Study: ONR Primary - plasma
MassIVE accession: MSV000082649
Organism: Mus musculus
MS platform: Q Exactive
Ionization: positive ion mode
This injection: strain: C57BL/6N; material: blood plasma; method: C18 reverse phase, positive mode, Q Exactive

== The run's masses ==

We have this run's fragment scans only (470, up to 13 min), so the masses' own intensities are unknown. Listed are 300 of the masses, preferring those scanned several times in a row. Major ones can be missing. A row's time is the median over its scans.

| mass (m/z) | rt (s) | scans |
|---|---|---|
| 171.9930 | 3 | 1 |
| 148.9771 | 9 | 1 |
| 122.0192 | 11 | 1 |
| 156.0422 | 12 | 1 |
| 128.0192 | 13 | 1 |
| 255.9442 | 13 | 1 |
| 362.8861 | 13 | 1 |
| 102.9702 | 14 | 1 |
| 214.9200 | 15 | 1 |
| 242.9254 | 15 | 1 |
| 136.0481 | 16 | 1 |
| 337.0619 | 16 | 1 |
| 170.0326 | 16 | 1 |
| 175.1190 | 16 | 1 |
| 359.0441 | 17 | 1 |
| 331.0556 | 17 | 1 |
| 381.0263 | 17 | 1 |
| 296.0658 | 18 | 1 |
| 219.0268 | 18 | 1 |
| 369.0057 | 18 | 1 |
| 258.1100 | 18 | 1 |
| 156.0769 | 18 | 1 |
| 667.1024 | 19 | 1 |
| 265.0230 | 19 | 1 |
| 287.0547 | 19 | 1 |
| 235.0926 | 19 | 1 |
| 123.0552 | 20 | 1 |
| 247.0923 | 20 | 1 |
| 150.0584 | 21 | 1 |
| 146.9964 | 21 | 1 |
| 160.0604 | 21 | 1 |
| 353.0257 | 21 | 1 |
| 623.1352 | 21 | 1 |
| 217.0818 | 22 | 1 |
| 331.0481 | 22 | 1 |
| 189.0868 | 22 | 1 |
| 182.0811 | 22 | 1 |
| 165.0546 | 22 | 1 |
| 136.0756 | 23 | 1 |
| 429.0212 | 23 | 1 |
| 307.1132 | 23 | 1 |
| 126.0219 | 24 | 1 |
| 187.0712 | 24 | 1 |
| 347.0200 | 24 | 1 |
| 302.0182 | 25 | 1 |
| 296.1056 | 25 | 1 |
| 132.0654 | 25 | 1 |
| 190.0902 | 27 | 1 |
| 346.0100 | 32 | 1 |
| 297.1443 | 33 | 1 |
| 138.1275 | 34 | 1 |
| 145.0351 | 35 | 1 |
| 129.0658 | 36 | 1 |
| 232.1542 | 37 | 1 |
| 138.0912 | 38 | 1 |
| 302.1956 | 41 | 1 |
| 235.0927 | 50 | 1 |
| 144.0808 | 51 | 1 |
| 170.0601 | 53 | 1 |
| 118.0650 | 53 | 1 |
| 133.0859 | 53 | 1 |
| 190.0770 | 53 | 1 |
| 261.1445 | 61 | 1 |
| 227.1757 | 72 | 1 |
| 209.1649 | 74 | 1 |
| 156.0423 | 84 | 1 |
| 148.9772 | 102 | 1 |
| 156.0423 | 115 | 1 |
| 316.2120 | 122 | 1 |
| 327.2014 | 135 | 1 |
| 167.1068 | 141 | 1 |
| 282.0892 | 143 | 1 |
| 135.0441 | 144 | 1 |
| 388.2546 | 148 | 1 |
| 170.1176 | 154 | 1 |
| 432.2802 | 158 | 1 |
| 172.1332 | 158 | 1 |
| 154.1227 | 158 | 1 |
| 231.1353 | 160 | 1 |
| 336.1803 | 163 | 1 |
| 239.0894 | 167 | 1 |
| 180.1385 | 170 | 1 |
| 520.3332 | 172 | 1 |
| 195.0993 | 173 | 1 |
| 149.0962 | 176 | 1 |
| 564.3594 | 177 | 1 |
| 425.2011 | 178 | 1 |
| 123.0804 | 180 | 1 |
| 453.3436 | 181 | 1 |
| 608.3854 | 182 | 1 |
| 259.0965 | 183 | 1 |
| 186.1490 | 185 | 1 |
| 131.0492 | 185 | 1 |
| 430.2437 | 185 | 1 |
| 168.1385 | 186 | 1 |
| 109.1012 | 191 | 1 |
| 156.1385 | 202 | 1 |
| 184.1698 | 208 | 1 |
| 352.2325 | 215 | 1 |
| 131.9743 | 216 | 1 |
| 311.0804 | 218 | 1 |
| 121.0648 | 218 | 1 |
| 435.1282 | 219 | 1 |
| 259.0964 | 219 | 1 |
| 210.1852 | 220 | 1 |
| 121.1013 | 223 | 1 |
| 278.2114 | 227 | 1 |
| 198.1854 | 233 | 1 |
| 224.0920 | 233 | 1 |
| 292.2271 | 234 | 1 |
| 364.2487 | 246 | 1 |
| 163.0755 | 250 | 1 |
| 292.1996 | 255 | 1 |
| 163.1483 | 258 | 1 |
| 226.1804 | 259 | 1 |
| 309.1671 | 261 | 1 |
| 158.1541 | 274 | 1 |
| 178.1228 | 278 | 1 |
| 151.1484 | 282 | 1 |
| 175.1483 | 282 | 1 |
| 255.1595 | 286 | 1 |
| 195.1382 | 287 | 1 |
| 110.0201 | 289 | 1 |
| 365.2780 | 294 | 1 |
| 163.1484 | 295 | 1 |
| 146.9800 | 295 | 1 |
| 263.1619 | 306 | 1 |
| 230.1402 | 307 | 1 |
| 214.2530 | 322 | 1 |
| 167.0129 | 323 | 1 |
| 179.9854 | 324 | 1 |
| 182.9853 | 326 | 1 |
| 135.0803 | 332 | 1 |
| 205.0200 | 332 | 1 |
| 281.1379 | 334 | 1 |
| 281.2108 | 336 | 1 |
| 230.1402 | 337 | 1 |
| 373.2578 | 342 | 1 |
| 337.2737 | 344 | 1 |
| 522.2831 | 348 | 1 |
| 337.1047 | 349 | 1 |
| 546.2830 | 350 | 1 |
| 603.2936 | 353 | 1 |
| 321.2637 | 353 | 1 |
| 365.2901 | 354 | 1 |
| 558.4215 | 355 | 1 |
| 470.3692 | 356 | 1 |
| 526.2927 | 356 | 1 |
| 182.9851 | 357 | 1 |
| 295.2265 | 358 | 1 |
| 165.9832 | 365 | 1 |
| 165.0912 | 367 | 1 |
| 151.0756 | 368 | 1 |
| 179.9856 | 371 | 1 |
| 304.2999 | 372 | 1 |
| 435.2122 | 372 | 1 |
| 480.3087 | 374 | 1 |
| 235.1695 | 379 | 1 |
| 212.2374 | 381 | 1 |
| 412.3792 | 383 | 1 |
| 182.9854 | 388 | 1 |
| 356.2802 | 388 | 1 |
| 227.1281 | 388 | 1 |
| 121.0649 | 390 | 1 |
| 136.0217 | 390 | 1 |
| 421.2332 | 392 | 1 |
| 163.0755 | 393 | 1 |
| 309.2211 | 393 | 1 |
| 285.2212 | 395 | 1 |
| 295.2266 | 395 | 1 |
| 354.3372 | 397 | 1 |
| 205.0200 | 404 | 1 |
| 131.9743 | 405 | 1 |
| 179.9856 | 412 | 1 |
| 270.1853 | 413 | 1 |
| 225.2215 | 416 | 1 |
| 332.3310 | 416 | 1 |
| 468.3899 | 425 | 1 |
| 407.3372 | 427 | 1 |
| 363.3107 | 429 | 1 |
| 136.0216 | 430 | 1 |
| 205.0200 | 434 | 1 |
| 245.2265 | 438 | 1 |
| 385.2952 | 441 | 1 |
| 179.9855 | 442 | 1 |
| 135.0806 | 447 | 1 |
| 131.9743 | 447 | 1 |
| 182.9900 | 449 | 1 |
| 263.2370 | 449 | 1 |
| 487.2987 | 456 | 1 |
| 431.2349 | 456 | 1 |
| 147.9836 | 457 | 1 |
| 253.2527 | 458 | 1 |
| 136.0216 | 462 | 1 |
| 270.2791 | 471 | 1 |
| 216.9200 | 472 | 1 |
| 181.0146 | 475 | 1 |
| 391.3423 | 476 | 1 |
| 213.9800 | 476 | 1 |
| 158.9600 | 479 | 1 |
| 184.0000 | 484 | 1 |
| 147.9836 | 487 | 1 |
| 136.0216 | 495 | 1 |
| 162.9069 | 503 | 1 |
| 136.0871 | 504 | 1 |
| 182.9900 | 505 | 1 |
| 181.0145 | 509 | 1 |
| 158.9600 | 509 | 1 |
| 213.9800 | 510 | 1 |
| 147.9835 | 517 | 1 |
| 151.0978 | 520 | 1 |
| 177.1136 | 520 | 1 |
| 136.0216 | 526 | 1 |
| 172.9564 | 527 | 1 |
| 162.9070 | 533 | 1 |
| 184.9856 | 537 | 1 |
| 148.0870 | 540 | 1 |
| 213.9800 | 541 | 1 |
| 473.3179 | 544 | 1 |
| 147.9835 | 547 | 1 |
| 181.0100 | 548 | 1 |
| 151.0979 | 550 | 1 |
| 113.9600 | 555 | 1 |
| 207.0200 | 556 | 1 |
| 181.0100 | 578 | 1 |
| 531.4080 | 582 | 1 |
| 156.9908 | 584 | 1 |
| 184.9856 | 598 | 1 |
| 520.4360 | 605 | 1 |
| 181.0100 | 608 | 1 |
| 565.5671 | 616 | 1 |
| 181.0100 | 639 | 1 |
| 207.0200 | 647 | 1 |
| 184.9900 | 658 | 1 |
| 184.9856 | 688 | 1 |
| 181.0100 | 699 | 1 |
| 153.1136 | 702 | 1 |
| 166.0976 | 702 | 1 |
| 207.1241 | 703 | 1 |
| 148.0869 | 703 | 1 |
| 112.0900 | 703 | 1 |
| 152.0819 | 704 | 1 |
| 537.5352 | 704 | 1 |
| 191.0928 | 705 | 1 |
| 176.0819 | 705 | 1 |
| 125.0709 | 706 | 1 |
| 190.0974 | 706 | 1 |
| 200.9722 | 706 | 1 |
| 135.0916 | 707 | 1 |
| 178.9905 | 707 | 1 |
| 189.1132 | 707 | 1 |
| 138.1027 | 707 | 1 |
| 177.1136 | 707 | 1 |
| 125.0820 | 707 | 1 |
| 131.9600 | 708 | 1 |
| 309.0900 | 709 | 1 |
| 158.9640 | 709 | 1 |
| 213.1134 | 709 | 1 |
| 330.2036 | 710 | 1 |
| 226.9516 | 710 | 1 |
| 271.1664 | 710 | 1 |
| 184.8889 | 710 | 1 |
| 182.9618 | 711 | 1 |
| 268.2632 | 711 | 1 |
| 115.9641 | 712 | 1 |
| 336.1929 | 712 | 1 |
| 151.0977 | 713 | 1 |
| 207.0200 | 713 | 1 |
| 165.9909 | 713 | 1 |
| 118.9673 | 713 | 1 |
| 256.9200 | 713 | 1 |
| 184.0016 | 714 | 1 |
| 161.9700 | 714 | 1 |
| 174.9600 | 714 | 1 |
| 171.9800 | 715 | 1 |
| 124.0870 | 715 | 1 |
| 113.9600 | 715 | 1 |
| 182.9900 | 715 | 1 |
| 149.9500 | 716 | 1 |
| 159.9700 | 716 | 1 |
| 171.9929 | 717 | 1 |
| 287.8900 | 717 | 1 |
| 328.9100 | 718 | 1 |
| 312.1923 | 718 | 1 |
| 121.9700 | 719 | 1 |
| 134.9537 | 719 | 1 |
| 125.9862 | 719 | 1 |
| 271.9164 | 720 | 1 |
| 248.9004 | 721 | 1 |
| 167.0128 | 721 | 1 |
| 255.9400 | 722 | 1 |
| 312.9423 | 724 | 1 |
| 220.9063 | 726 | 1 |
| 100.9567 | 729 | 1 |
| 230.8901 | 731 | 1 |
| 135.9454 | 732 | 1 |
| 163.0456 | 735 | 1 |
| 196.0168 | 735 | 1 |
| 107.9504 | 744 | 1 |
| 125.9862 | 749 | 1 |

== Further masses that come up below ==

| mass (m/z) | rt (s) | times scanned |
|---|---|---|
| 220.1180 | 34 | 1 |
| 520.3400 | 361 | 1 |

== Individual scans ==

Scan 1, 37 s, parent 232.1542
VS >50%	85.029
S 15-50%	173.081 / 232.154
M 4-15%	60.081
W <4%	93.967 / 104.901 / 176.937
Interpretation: Fragments are those of a acylcarnitine. Mass fits CAR 4:0, C11H21NO4, as [M+H]+. Branching and the place of the chain on the backbone are not determined.
Peak assignments: 232.154 = precursor | 173.081 = C8H13O4+ | 85.029 = C4H5O2+ | 60.081 = C3H10N+

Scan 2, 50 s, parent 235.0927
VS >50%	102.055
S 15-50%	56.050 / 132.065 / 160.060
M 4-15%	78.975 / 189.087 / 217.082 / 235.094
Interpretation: Likely Ethylenediaminetriacetic acid, O=C(O)CNCCN(CC(=O)O)CC(=O)O (C8H14N2O6, [M+H]+).
Peak assignments: 235.094 = precursor | 217.082 = C8H13N2O5+ | 189.087 = C7H13N2O4+ | 160.060 = C6H10NO4+ | 132.065 = C5H10NO3+ | 102.055 = C4H8NO2+ | 56.050 = C3H6N+
Chance of each structure for C8H14N2O6 [M+H]+: Ethylenediaminetriacetic acid, O=C(O)CNCCN(CC(=O)O)CC(=O)O (0.71) | other (0.29)

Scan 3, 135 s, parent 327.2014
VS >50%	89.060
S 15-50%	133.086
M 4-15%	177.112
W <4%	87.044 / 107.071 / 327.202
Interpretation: C14H30O8, seen as [M+H]+; assigned to heptaethylene glycol, OCCOCCOCCOCCOCCOCCOCCO. Class: Organooxygen compounds.
Peak assignments: 327.202 = precursor | 177.112 = C8H17O4+ | 133.086 = C6H13O3+ | 89.060 = C4H9O2+
Chance of each structure for C14H30O8 [M+H]+: heptaethylene glycol, OCCOCCOCCOCCOCCOCCOCCO (0.98) | other (0.02)

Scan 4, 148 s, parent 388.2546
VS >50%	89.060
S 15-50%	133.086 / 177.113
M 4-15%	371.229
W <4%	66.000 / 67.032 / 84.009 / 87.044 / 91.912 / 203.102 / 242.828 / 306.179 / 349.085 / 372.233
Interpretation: Likely Octaethylene glycol, OCCOCCOCCOCCOCCOCCOCCOCCO (C16H34O9, [M+NH4]+).
Peak assignments: 371.229 = C16H35O9+ | 177.113 = C8H17O4+ | 133.086 = C6H13O3+ | 89.060 = C4H9O2+
Chance of each structure for C16H34O9 [M+NH4]+: Octaethylene glycol, OCCOCCOCCOCCOCCOCCOCCOCCO (0.89) | other (0.11)

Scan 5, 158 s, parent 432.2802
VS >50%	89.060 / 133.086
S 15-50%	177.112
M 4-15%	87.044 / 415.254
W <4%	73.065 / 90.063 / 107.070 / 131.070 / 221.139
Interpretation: Likely Nonaethylene glycol, OCCOCCOCCOCCOCCOCCOCCOCCOCCO (C18H38O10, [M+NH4]+).
Peak assignments: 415.254 = C18H39O10+ | 177.112 = C8H17O4+ | 133.086 = C6H13O3+ | 89.060 = C4H9O2+ | 87.044 = C4H7O2+
Chance of each structure for C18H38O10 [M+NH4]+: Nonaethylene glycol, OCCOCCOCCOCCOCCOCCOCCOCCOCCO (0.88) | other (0.12)

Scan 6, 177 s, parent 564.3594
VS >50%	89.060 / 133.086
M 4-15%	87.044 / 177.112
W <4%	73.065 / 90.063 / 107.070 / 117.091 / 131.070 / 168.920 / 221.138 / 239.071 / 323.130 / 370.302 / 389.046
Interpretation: Level 3: C24H50O13 | [M+NH4]+ | dodecaethylene glycol or isomer | OCCOCCOCCOCCOCCOCCOCCOCCOCCOCCOCCOCCO.
Peak assignments: 221.138 = C10H21O5+ | 177.112 = C8H17O4+ | 133.086 = C6H13O3+ | 131.070 = C6H11O3+ | 117.091 = C6H13O2+ | 89.060 = C4H9O2+ | 87.044 = C4H7O2+ | 73.065 = C4H9O+

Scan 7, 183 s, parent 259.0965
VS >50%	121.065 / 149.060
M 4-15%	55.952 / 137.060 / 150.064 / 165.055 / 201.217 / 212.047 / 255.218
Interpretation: O-Desmethylangolensin, CC(C(=O)c1ccc(O)cc1O)c1ccc(O)cc1 or a close isomer (C15H14O4, [M+H]+).
Peak assignments: 165.055 = C9H9O3+ | 149.060 = C9H9O2+ | 137.060 = C8H9O2+ | 121.065 = C8H9O+
Chance of each structure for C15H14O4 [M+H]+: O-Desmethylangolensin, CC(C(=O)c1ccc(O)cc1O)c1ccc(O)cc1 (0.48) | other (0.52)

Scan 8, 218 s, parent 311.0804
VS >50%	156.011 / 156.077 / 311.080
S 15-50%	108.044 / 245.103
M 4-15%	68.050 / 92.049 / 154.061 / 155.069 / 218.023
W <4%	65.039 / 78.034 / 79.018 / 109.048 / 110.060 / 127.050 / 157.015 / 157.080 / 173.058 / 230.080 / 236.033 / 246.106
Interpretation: Neutral formula C12H14N4O4S ([M+H]+); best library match Sulfadimethoxine, SMILES O=S(=O)(Nc1cc(OC)nc(OC)n1)c1ccc(N)cc1. The spectrum does not separate it from Sulfadoxine (COc1ncnc(NS(=O)(=O)c2ccc(N)cc2)c1OC).
Peak assignments: 311.080 = precursor | 245.103 = C12H13N4O2+ | 218.023 = C6H8N3O4S+ | 156.077 = C6H10N3O2+ | 156.011 = C6H6NO2S+ | 154.061 = C6H8N3O2+ | 127.050 = C5H7N2O2+ | 110.060 = C6H8NO+ | 108.044 = C6H6NO+ | 92.049 = C6H6N+ | 65.039 = C5H5+

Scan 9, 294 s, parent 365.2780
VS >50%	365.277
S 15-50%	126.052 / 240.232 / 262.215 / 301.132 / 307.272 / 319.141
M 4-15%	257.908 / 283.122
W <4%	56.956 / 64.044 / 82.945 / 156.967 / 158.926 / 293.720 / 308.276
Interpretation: Lauramidopropyl betaine, CCCCCCCCCCCC(=O)NCCC[N+](C)(C)CC(=O)[O-] or a close isomer (C19H38N2O3, [M+Na]+).
Peak assignments: 365.277 = precursor | 307.272 = C17H36N2NaO+ | 262.215 = C15H29NNaO+ | 240.232 = C15H30NO+ | 126.052 = C4H9NNaO2+

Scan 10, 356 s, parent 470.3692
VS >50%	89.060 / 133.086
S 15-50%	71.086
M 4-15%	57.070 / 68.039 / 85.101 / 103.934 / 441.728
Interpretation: [M+NH4]+ of C23H48O8; a weak lead is CCCCCCCCCOCCOCCOCCOCCOCCOCCOCCO or something close to it.
Peak assignments: 133.086 = C6H13O3+ | 89.060 = C4H9O2+ | 85.101 = C6H13+ | 71.086 = C5H11+ | 57.070 = C4H9+
Chance of each structure for C23H48O8 [M+NH4]+: CCCCCCCCCOCCOCCOCCOCCOCCOCCOCCO (0.41) | CCC(C)CCCCCOCCOCCOCCOCCOCCOCCOCCO (in silico) (0.03) | CC(C)CCCCCCOCCOCCOCCOCCOCCOCCOCCO (in silico) (0.03) | other (0.53)

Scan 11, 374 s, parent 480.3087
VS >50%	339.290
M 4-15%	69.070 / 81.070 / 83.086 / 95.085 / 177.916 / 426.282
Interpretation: LPE 18:1, C23H46NO7P, [M+H]+; lysophosphatidylethanolamine by its class-specific fragments. Double-bond position and branching are not determined.
Peak assignments: 339.290 = C21H39O3+ | 95.085 = C7H11+ | 83.086 = C6H11+ | 81.070 = C6H9+ | 69.070 = C5H9+

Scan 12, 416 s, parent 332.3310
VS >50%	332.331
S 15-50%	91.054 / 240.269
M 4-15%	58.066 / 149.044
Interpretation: Benzyl-dimethyl-tetradecylammonium, CCCCCCCCCCCCCC[N+](C)(C)Cc1ccccc1 or a close isomer (C23H42N, [M]+).
Peak assignments: 332.331 = precursor | 240.269 = C16H34N+ | 91.054 = C7H7+ | 58.066 = C3H8N+

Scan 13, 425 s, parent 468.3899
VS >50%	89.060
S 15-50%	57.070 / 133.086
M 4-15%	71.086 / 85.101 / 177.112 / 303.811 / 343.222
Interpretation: [M+NH4]+ of C24H50O7; a weak lead is Hexaethylene glycol monododecyl ether, CCCCCCCCCCCCOCCOCCOCCOCCOCCOCCO or something close to it.
Peak assignments: 85.101 = C6H13+ | 71.086 = C5H11+ | 57.070 = C4H9+

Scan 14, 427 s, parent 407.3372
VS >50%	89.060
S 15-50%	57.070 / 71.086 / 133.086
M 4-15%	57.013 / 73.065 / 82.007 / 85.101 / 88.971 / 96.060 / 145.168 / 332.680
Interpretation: Level 3: C22H46O6 | [M+H]+ | Laureth-5 or isomer | CCCCCCCCCCCCOCCOCCOCCOCCOCCO Branching and double-bond position are not determined by this spectrum.
Peak assignments: 85.101 = C6H13+ | 73.065 = C4H9O+ | 71.086 = C5H11+ | 57.070 = C4H9+

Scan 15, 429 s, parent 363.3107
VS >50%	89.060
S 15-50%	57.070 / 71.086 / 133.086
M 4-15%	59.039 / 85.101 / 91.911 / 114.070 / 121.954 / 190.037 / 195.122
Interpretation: Tentative: 3,6,9,12-Tetraoxatetracosan-1-ol (C20H42O5, [M+H]+), C(COCCOCCO)OCCOCCCCCCCCCCCC, or a close isomer. The spectrum does not place double bonds or branches.
Peak assignments: 195.122 = C8H19O5+ | 85.101 = C6H13+ | 71.086 = C5H11+ | 57.070 = C4H9+

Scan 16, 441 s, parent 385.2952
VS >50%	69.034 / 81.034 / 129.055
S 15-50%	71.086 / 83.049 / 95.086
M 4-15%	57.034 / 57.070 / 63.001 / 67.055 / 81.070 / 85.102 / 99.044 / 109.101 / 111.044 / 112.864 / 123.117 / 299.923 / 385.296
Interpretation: [M+H-H2O]+ of C22H42O6; a weak lead is Span 40, CCCCCCCCCCCCCCCC(=O)OCC(O)C1OCC(O)C1O or something close to it.
Peak assignments: 385.296 = precursor | 129.055 = C6H9O3+ | 123.117 = C9H15+ | 111.044 = C6H7O2+ | 109.101 = C8H13+ | 99.044 = C5H7O2+ | 95.086 = C7H11+ | 85.102 = C6H13+ | 83.049 = C5H7O+ | 81.070 = C6H9+ | 81.034 = C5H5O+ | 71.086 = C5H11+ | 69.034 = C4H5O+ | 67.055 = C5H7+ | 57.070 = C4H9+ | 57.034 = C3H5O+

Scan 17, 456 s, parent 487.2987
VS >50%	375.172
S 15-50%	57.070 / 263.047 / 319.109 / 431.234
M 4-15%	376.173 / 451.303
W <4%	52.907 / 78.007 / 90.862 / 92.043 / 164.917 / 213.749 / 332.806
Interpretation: [M+H]+ of C29H43O4P; best candidate, uncertain: CC(C)(C)c1cc2c(c(C(C)(C)C)c1)OP(=O)(O)Oc1c(cc(C(C)(C)C)cc1C(C)(C)C)C2.
Peak assignments: 431.234 = C25H36O4P+ | 375.172 = C21H28O4P+ | 319.109 = C17H20O4P+ | 263.047 = C13H12O4P+ | 57.070 = C4H9+
Chance of each structure for C29H43O4P [M+H]+: CC(C)(C)c1cc2c(c(C(C)(C)C)c1)OP(=O)(O)Oc1c(cc(C(C)(C)C)cc1C(C)(C)C)C2 (0.52) | CC(C)(C)c1ccc2c(C(C)(C)C)c1Cc1c(C(C)(C)C)ccc(c1C(C)(C)C)OP(=O)(O)O2 (0.04) | COP1(=O)Oc2c(cc(C(C)(C)C)cc2C(C)(C)C)-c2cc(C(C)(C)C)cc(C(C)(C)C)c2O1 (0.04) | CC(C)(C)c1cc2c(c(C(C)(C)C)c1)Cc1c(cc(C(C)(C)C)cc1C(C)(C)C)OP(=O)(O)O2 (0.04) | other (0.36)

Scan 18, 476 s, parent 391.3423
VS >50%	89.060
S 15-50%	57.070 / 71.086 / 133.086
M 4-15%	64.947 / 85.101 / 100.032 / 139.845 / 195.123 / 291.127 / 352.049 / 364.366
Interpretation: [M+H]+ of C22H46O5; a weak lead is 2-[2-[2-(2-tetradecoxyethoxy)ethoxy]ethoxy]ethanol, CCCCCCCCCCCCCCOCCOCCOCCOCCO or something close to it. Class: Organooxygen compounds.
Peak assignments: 195.123 = C8H19O5+ | 85.101 = C6H13+ | 71.086 = C5H11+ | 57.070 = C4H9+

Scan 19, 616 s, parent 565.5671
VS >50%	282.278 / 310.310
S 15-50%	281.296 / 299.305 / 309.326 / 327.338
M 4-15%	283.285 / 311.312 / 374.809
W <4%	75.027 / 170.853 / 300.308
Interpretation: Likely N-[2-(hexadecanoylamino)ethyl]octadecanamide, CCCCCCCCCCCCCCCCCC(=O)NCCNC(=O)CCCCCCCCCCCCCCC or a close isomer (C36H72N2O2, [M+H]+).
Peak assignments: 327.338 = C20H43N2O+ | 310.310 = C20H40NO+ | 309.326 = C20H41N2+ | 299.305 = C18H39N2O+ | 282.278 = C18H36NO+ | 281.296 = C18H37N2+

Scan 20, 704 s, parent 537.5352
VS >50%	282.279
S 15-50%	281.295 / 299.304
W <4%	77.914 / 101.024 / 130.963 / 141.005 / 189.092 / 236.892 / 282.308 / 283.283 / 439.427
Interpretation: [M+H]+ of C34H68N2O2; a weak lead is N-[2-(hexadecanoylamino)ethyl]hexadecanamide, CCCCCCCCCCCCCCCC(=O)NCCNC(=O)CCCCCCCCCCCCCCC or something close to it.
Peak assignments: 282.279 = C18H36NO+ | 281.295 = C18H37N2+

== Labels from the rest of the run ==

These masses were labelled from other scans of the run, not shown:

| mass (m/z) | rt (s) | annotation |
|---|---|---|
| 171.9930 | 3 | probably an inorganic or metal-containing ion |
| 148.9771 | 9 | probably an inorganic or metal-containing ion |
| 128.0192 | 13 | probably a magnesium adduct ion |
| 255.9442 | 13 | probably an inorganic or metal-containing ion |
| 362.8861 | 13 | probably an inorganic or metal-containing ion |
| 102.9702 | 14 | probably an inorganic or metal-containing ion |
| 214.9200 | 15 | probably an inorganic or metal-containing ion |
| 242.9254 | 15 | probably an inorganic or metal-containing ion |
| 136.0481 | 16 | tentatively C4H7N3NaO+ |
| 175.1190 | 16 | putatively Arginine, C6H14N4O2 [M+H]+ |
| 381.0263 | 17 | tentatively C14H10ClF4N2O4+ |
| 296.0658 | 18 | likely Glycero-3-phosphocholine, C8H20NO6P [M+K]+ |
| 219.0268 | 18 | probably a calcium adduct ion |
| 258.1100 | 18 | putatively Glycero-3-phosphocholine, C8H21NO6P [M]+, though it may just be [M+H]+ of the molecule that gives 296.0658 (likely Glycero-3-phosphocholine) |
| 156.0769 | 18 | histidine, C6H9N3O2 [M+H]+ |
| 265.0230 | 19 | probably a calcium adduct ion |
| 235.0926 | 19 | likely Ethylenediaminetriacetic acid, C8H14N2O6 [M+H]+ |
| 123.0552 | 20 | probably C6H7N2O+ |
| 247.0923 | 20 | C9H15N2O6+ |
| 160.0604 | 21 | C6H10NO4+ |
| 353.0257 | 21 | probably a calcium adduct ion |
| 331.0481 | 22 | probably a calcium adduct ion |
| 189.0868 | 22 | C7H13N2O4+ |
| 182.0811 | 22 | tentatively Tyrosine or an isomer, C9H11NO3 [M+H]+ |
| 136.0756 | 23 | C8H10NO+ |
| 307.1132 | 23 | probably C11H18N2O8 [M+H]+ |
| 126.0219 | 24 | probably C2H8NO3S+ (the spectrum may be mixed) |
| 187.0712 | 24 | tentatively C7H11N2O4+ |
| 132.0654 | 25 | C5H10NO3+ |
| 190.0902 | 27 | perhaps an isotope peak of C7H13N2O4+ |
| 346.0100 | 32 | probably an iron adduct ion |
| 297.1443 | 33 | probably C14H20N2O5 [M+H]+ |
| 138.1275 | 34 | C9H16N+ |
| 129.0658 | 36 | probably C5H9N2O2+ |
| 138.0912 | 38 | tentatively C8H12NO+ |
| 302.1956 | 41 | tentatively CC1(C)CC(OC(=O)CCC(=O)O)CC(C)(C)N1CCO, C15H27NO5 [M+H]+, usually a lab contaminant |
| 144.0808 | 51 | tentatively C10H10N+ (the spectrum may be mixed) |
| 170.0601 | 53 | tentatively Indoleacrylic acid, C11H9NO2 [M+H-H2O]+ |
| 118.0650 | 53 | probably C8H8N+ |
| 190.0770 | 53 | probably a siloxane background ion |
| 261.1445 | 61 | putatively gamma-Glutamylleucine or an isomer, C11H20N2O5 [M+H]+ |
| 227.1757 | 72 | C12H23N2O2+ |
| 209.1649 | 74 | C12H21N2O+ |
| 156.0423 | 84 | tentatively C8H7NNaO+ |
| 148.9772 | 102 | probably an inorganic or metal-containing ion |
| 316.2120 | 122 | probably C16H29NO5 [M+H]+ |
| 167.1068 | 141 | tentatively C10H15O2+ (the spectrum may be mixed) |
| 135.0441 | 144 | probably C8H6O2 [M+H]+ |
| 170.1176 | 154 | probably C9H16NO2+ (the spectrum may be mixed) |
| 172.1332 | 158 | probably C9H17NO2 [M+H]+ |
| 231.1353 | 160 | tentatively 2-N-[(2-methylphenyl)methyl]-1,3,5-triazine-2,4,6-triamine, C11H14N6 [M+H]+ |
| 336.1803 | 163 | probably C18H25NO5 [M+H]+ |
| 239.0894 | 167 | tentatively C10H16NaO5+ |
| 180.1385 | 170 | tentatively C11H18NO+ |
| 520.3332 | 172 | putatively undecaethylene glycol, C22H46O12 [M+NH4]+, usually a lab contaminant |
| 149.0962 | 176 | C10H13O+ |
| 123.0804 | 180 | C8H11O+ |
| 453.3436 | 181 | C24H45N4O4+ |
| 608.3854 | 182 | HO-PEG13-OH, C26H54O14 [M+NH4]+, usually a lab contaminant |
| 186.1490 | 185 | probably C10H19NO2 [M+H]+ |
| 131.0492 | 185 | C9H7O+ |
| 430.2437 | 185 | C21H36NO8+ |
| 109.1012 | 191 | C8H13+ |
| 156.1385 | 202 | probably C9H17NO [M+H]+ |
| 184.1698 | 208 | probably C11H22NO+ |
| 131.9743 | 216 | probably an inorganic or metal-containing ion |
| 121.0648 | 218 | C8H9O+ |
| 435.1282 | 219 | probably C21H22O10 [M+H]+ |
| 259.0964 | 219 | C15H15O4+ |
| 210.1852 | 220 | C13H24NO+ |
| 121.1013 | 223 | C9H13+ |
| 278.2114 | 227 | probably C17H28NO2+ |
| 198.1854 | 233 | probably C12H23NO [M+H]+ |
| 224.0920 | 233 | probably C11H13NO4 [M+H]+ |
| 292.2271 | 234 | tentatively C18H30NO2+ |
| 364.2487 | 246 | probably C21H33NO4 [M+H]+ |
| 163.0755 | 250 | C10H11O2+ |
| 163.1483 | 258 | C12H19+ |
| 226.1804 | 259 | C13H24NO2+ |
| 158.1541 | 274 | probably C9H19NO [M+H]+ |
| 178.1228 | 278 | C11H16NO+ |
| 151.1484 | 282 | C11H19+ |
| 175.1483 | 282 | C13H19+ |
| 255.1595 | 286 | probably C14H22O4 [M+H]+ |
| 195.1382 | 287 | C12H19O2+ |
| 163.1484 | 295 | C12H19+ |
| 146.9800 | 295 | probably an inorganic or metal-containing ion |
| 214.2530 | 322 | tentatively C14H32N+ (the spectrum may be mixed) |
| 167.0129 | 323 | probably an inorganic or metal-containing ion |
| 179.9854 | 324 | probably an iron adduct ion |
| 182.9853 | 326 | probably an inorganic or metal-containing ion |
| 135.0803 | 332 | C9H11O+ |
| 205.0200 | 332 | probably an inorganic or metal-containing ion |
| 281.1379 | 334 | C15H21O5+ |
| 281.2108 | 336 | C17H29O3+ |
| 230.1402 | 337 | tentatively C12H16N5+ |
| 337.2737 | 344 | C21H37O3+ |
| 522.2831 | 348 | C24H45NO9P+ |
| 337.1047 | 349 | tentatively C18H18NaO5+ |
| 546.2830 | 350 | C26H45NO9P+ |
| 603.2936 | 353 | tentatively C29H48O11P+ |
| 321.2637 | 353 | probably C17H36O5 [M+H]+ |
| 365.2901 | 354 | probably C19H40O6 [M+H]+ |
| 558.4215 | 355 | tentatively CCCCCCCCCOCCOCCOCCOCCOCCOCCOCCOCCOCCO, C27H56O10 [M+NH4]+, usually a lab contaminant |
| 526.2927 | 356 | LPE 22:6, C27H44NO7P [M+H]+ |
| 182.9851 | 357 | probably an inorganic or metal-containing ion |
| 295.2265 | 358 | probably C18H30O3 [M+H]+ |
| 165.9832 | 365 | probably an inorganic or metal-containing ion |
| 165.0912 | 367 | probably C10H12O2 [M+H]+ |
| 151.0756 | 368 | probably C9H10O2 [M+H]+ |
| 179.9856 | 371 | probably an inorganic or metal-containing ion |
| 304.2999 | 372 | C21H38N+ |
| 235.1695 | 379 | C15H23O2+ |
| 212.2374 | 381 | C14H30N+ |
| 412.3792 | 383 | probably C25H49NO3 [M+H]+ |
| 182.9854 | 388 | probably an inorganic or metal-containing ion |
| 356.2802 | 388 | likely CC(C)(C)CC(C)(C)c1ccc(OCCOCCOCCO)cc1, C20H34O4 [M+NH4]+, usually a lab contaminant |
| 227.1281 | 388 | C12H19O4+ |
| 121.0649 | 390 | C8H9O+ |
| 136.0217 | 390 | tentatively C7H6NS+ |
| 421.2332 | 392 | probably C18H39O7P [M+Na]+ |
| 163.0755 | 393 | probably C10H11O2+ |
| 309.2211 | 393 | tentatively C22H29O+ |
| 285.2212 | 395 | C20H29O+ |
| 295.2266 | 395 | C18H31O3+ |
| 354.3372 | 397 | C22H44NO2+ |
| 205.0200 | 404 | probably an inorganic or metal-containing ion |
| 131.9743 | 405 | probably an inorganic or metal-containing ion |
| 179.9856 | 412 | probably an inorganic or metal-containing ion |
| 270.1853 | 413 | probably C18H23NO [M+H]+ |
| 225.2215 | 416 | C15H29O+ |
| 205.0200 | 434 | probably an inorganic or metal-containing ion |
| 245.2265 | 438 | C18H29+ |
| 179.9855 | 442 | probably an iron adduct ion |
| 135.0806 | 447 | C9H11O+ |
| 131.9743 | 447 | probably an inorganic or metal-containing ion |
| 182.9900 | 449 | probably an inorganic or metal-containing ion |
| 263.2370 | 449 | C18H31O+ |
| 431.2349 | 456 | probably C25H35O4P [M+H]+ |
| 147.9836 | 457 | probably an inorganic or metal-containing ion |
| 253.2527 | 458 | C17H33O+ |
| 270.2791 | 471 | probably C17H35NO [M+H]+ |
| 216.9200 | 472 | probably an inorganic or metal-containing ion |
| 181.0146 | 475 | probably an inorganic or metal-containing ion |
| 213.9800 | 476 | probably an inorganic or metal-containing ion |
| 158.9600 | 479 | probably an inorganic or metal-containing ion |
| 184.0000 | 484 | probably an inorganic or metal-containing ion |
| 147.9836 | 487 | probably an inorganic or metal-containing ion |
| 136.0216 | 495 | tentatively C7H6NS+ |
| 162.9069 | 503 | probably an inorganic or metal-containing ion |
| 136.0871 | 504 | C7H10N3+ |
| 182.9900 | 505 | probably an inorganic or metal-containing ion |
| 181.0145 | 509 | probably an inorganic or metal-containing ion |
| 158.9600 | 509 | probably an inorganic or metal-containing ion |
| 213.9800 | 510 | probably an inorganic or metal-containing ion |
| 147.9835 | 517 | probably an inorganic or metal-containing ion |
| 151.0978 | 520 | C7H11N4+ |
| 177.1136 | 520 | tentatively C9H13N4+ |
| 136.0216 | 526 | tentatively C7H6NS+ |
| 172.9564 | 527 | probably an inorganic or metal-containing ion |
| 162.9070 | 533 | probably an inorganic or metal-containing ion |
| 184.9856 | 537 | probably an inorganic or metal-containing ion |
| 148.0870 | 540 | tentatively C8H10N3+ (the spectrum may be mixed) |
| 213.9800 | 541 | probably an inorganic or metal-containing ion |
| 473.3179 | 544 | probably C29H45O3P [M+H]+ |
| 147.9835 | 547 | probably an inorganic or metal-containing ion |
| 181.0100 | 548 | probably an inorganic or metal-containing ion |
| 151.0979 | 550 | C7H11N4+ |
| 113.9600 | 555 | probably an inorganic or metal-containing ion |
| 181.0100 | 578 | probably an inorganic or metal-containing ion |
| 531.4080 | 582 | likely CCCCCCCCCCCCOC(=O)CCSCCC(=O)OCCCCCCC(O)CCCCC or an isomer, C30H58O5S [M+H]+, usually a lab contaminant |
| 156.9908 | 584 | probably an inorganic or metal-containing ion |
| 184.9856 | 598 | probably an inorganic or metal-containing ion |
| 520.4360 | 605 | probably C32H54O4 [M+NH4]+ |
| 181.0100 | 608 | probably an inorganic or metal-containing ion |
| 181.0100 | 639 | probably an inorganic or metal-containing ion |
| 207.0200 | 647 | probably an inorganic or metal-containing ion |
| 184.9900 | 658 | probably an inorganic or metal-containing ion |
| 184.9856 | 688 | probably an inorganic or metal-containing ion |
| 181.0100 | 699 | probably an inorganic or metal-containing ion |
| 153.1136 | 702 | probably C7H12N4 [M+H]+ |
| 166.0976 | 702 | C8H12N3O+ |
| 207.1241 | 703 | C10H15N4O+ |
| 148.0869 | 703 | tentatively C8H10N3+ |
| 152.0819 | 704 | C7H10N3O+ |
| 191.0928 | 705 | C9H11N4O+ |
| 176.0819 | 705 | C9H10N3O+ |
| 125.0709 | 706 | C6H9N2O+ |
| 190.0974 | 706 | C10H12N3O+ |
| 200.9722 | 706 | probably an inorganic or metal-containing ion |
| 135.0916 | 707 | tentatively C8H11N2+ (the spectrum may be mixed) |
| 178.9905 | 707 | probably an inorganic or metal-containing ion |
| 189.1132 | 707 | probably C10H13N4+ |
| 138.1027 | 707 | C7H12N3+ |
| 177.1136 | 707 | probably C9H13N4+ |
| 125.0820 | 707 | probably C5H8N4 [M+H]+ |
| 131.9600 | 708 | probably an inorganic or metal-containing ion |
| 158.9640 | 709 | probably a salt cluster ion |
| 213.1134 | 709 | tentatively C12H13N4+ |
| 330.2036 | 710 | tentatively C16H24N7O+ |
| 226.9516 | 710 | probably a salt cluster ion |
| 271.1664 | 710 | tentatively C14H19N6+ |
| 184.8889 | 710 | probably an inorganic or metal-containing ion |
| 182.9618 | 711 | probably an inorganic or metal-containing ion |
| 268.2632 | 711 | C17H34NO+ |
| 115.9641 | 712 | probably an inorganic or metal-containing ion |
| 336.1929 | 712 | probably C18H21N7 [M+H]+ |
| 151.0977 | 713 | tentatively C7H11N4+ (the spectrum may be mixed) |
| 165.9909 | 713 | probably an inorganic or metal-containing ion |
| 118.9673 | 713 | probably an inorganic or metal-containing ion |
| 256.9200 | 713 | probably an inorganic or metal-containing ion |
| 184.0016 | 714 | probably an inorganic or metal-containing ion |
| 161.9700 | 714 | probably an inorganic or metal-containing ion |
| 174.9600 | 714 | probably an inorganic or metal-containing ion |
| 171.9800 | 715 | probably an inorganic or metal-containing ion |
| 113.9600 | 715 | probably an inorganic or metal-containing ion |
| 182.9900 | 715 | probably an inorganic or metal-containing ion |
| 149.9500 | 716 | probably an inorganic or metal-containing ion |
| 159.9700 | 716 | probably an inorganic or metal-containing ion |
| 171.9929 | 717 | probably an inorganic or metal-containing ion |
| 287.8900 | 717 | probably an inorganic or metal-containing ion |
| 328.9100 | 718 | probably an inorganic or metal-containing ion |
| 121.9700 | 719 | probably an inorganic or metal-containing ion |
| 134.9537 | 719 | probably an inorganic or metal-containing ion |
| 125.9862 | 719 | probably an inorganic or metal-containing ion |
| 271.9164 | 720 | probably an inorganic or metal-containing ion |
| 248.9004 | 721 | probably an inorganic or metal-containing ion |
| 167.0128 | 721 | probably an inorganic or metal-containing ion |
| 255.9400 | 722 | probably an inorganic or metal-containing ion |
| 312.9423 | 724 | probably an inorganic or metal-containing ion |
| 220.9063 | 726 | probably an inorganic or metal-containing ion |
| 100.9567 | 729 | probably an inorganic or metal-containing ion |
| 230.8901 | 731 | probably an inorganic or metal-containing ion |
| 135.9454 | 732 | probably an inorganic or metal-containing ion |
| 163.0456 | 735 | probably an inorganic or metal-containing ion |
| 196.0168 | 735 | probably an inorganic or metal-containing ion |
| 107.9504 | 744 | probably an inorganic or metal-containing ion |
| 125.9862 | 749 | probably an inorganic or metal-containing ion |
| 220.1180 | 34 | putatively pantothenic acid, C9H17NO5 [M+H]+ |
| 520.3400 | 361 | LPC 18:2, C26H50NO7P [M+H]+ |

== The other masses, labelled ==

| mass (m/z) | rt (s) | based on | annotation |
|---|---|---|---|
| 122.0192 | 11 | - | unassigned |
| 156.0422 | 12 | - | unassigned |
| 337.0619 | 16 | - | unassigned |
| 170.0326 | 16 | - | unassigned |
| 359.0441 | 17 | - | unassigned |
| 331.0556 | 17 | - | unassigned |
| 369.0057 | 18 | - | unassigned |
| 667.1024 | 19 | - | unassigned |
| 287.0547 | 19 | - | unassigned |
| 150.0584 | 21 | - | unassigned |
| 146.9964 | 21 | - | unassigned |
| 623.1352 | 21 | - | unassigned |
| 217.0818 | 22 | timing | probably [M+H-H2O]+ of the molecule that gives 235.0926 (likely Ethylenediaminetriacetic acid) |
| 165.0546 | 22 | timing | probably [M+H-NH3]+ of the molecule that gives 182.0811 (tentatively Tyrosine or an isomer) |
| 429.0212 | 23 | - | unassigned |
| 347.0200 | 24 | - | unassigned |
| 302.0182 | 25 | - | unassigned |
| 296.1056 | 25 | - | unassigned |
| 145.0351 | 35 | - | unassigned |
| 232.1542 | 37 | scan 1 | CAR 4:0, C11H21NO4 [M+H]+ |
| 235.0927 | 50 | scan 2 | likely Ethylenediaminetriacetic acid, C8H14N2O6 [M+H]+ |
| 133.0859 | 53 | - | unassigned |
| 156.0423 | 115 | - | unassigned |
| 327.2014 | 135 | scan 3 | heptaethylene glycol, C14H30O8 [M+H]+, usually a lab contaminant |
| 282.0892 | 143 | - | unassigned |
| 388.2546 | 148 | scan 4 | likely Octaethylene glycol, C16H34O9 [M+NH4]+, usually a lab contaminant |
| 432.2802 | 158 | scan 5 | likely Nonaethylene glycol, C18H38O10 [M+NH4]+, usually a lab contaminant |
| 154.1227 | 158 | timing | probably [M+H-H2O]+ of the molecule that gives 172.1332 (C9H17NO2) |
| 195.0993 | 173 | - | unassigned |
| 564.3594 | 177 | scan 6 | tentatively dodecaethylene glycol or an isomer, C24H50O13 [M+NH4]+, usually a lab contaminant |
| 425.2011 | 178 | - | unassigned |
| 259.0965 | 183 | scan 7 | O-Desmethylangolensin or an isomer, C15H14O4 [M+H]+ |
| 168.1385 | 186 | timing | probably [M+H-H2O]+ of the molecule that gives 186.1490 (C10H19NO2) |
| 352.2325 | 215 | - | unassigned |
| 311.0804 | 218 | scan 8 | putatively Sulfadimethoxine or an isomer, C12H14N4O4S [M+H]+, often an added standard |
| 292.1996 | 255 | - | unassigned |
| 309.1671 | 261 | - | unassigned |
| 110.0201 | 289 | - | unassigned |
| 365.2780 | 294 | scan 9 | Lauramidopropyl betaine or an isomer, C19H38N2O3 [M+Na]+, usually a lab contaminant |
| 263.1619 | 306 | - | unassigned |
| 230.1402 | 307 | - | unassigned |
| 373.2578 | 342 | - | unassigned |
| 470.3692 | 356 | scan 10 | tentatively CCCCCCCCCOCCOCCOCCOCCOCCOCCOCCO or an isomer, C23H48O8 [M+NH4]+, usually a lab contaminant |
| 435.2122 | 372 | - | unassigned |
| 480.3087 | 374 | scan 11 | LPE 18:1, C23H46NO7P [M+H]+ |
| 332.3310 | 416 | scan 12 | Benzyl-dimethyl-tetradecylammonium or an isomer, C23H42N [M]+, usually a lab contaminant |
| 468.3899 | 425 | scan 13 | tentatively Hexaethylene glycol monododecyl ether or an isomer, C24H50O7 [M+NH4]+, usually a lab contaminant |
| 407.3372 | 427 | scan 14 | tentatively Laureth-5 or an isomer, C22H46O6 [M+H]+, usually a lab contaminant |
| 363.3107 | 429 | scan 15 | tentatively 3,6,9,12-Tetraoxatetracosan-1-ol or an isomer, C20H42O5 [M+H]+, usually a lab contaminant |
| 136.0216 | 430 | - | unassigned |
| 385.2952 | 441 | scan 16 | tentatively Span 40 or an isomer, C22H42O6 [M+H-H2O]+, usually a lab contaminant |
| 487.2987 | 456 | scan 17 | tentatively CC(C)(C)c1cc2c(c(C(C)(C)C)c1)OP(=O)(O)Oc1c(cc(C(C)(C)C)cc1C(C)(C)C)C2, C29H43O4P [M+H]+, usually a lab contaminant |
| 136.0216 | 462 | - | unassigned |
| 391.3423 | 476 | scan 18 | tentatively 2-[2-[2-(2-tetradecoxyethoxy)ethoxy]ethoxy]ethanol or an isomer, C22H46O5 [M+H]+, usually a lab contaminant |
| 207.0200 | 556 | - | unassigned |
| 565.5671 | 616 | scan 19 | likely N-[2-(hexadecanoylamino)ethyl]octadecanamide or an isomer, C36H72N2O2 [M+H]+, usually a lab contaminant |
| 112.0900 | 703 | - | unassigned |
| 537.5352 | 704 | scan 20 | tentatively N-[2-(hexadecanoylamino)ethyl]hexadecanamide or an isomer, C34H68N2O2 [M+H]+, usually a lab contaminant |
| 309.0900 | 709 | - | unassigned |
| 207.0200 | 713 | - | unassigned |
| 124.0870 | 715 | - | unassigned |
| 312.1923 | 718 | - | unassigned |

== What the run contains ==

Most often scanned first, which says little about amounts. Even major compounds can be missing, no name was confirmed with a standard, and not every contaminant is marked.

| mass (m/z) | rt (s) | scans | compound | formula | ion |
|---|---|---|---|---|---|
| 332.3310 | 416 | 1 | Benzyl-dimethyl-tetradecylammonium or an isomer, usually a lab contaminant | C23H42N | [M]+ |
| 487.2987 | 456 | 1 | tentatively CC(C)(C)c1cc2c(c(C(C)(C)C)c1)OP(=O)(O)Oc1c(cc(C(C)(C)C)cc1C(C)(C)C)C2, usually a lab contaminant | C29H43O4P | [M+H]+ |
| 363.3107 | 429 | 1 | tentatively 3,6,9,12-Tetraoxatetracosan-1-ol or an isomer, usually a lab contaminant | C20H42O5 | [M+H]+ |
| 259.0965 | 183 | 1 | O-Desmethylangolensin or an isomer | C15H14O4 | [M+H]+ |
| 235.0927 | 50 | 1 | likely Ethylenediaminetriacetic acid | C8H14N2O6 | [M+H]+ |
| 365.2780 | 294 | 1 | Lauramidopropyl betaine or an isomer, usually a lab contaminant | C19H38N2O3 | [M+Na]+ |
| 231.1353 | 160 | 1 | tentatively 2-N-[(2-methylphenyl)methyl]-1,3,5-triazine-2,4,6-triamine | C11H14N6 | [M+H]+ |
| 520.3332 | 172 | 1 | putatively undecaethylene glycol, usually a lab contaminant | C22H46O12 | [M+NH4]+ |
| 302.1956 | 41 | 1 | tentatively CC1(C)CC(OC(=O)CCC(=O)O)CC(C)(C)N1CCO, usually a lab contaminant | C15H27NO5 | [M+H]+ |
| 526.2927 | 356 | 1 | LPE 22:6 | C27H44NO7P | [M+H]+ |
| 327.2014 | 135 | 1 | heptaethylene glycol, usually a lab contaminant | C14H30O8 | [M+H]+ |
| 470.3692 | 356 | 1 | tentatively CCCCCCCCCOCCOCCOCCOCCOCCOCCOCCO or an isomer, usually a lab contaminant | C23H48O8 | [M+NH4]+ |
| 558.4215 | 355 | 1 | tentatively CCCCCCCCCOCCOCCOCCOCCOCCOCCOCCOCCOCCO, usually a lab contaminant | C27H56O10 | [M+NH4]+ |
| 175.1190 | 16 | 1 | putatively Arginine | C6H14N4O2 | [M+H]+ |
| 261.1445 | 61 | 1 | putatively gamma-Glutamylleucine or an isomer | C11H20N2O5 | [M+H]+ |
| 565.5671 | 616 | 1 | likely N-[2-(hexadecanoylamino)ethyl]octadecanamide or an isomer, usually a lab contaminant | C36H72N2O2 | [M+H]+ |
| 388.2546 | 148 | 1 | likely Octaethylene glycol, usually a lab contaminant | C16H34O9 | [M+NH4]+ |
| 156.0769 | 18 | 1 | histidine | C6H9N3O2 | [M+H]+ |
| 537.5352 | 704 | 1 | tentatively N-[2-(hexadecanoylamino)ethyl]hexadecanamide or an isomer, usually a lab contaminant | C34H68N2O2 | [M+H]+ |
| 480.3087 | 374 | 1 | LPE 18:1 | C23H46NO7P | [M+H]+ |
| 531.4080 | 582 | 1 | likely CCCCCCCCCCCCOC(=O)CCSCCC(=O)OCCCCCCC(O)CCCCC or an isomer, usually a lab contaminant | C30H58O5S | [M+H]+ |
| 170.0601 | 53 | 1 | tentatively Indoleacrylic acid | C11H9NO2 | [M+H-H2O]+ |
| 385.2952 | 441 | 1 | tentatively Span 40 or an isomer, usually a lab contaminant | C22H42O6 | [M+H-H2O]+ |
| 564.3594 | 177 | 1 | tentatively dodecaethylene glycol or an isomer, usually a lab contaminant | C24H50O13 | [M+NH4]+ |
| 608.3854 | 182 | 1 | HO-PEG13-OH, usually a lab contaminant | C26H54O14 | [M+NH4]+ |
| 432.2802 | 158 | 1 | likely Nonaethylene glycol, usually a lab contaminant | C18H38O10 | [M+NH4]+ |
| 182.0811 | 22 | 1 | tentatively Tyrosine or an isomer | C9H11NO3 | [M+H]+ |
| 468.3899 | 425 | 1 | tentatively Hexaethylene glycol monododecyl ether or an isomer, usually a lab contaminant | C24H50O7 | [M+NH4]+ |
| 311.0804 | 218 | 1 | putatively Sulfadimethoxine or an isomer, often an added standard | C12H14N4O4S | [M+H]+ |
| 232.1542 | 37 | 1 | CAR 4:0 | C11H21NO4 | [M+H]+ |
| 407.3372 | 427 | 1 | tentatively Laureth-5 or an isomer, usually a lab contaminant | C22H46O6 | [M+H]+ |
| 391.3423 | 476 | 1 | tentatively 2-[2-[2-(2-tetradecoxyethoxy)ethoxy]ethoxy]ethanol or an isomer, usually a lab contaminant | C22H46O5 | [M+H]+ |
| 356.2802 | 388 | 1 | likely CC(C)(C)CC(C)(C)c1ccc(OCCOCCOCCO)cc1, usually a lab contaminant | C20H34O4 | [M+NH4]+ |
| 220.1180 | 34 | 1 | putatively pantothenic acid | C9H17NO5 | [M+H]+ |
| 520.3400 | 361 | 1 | LPC 18:2 | C26H50NO7P | [M+H]+ |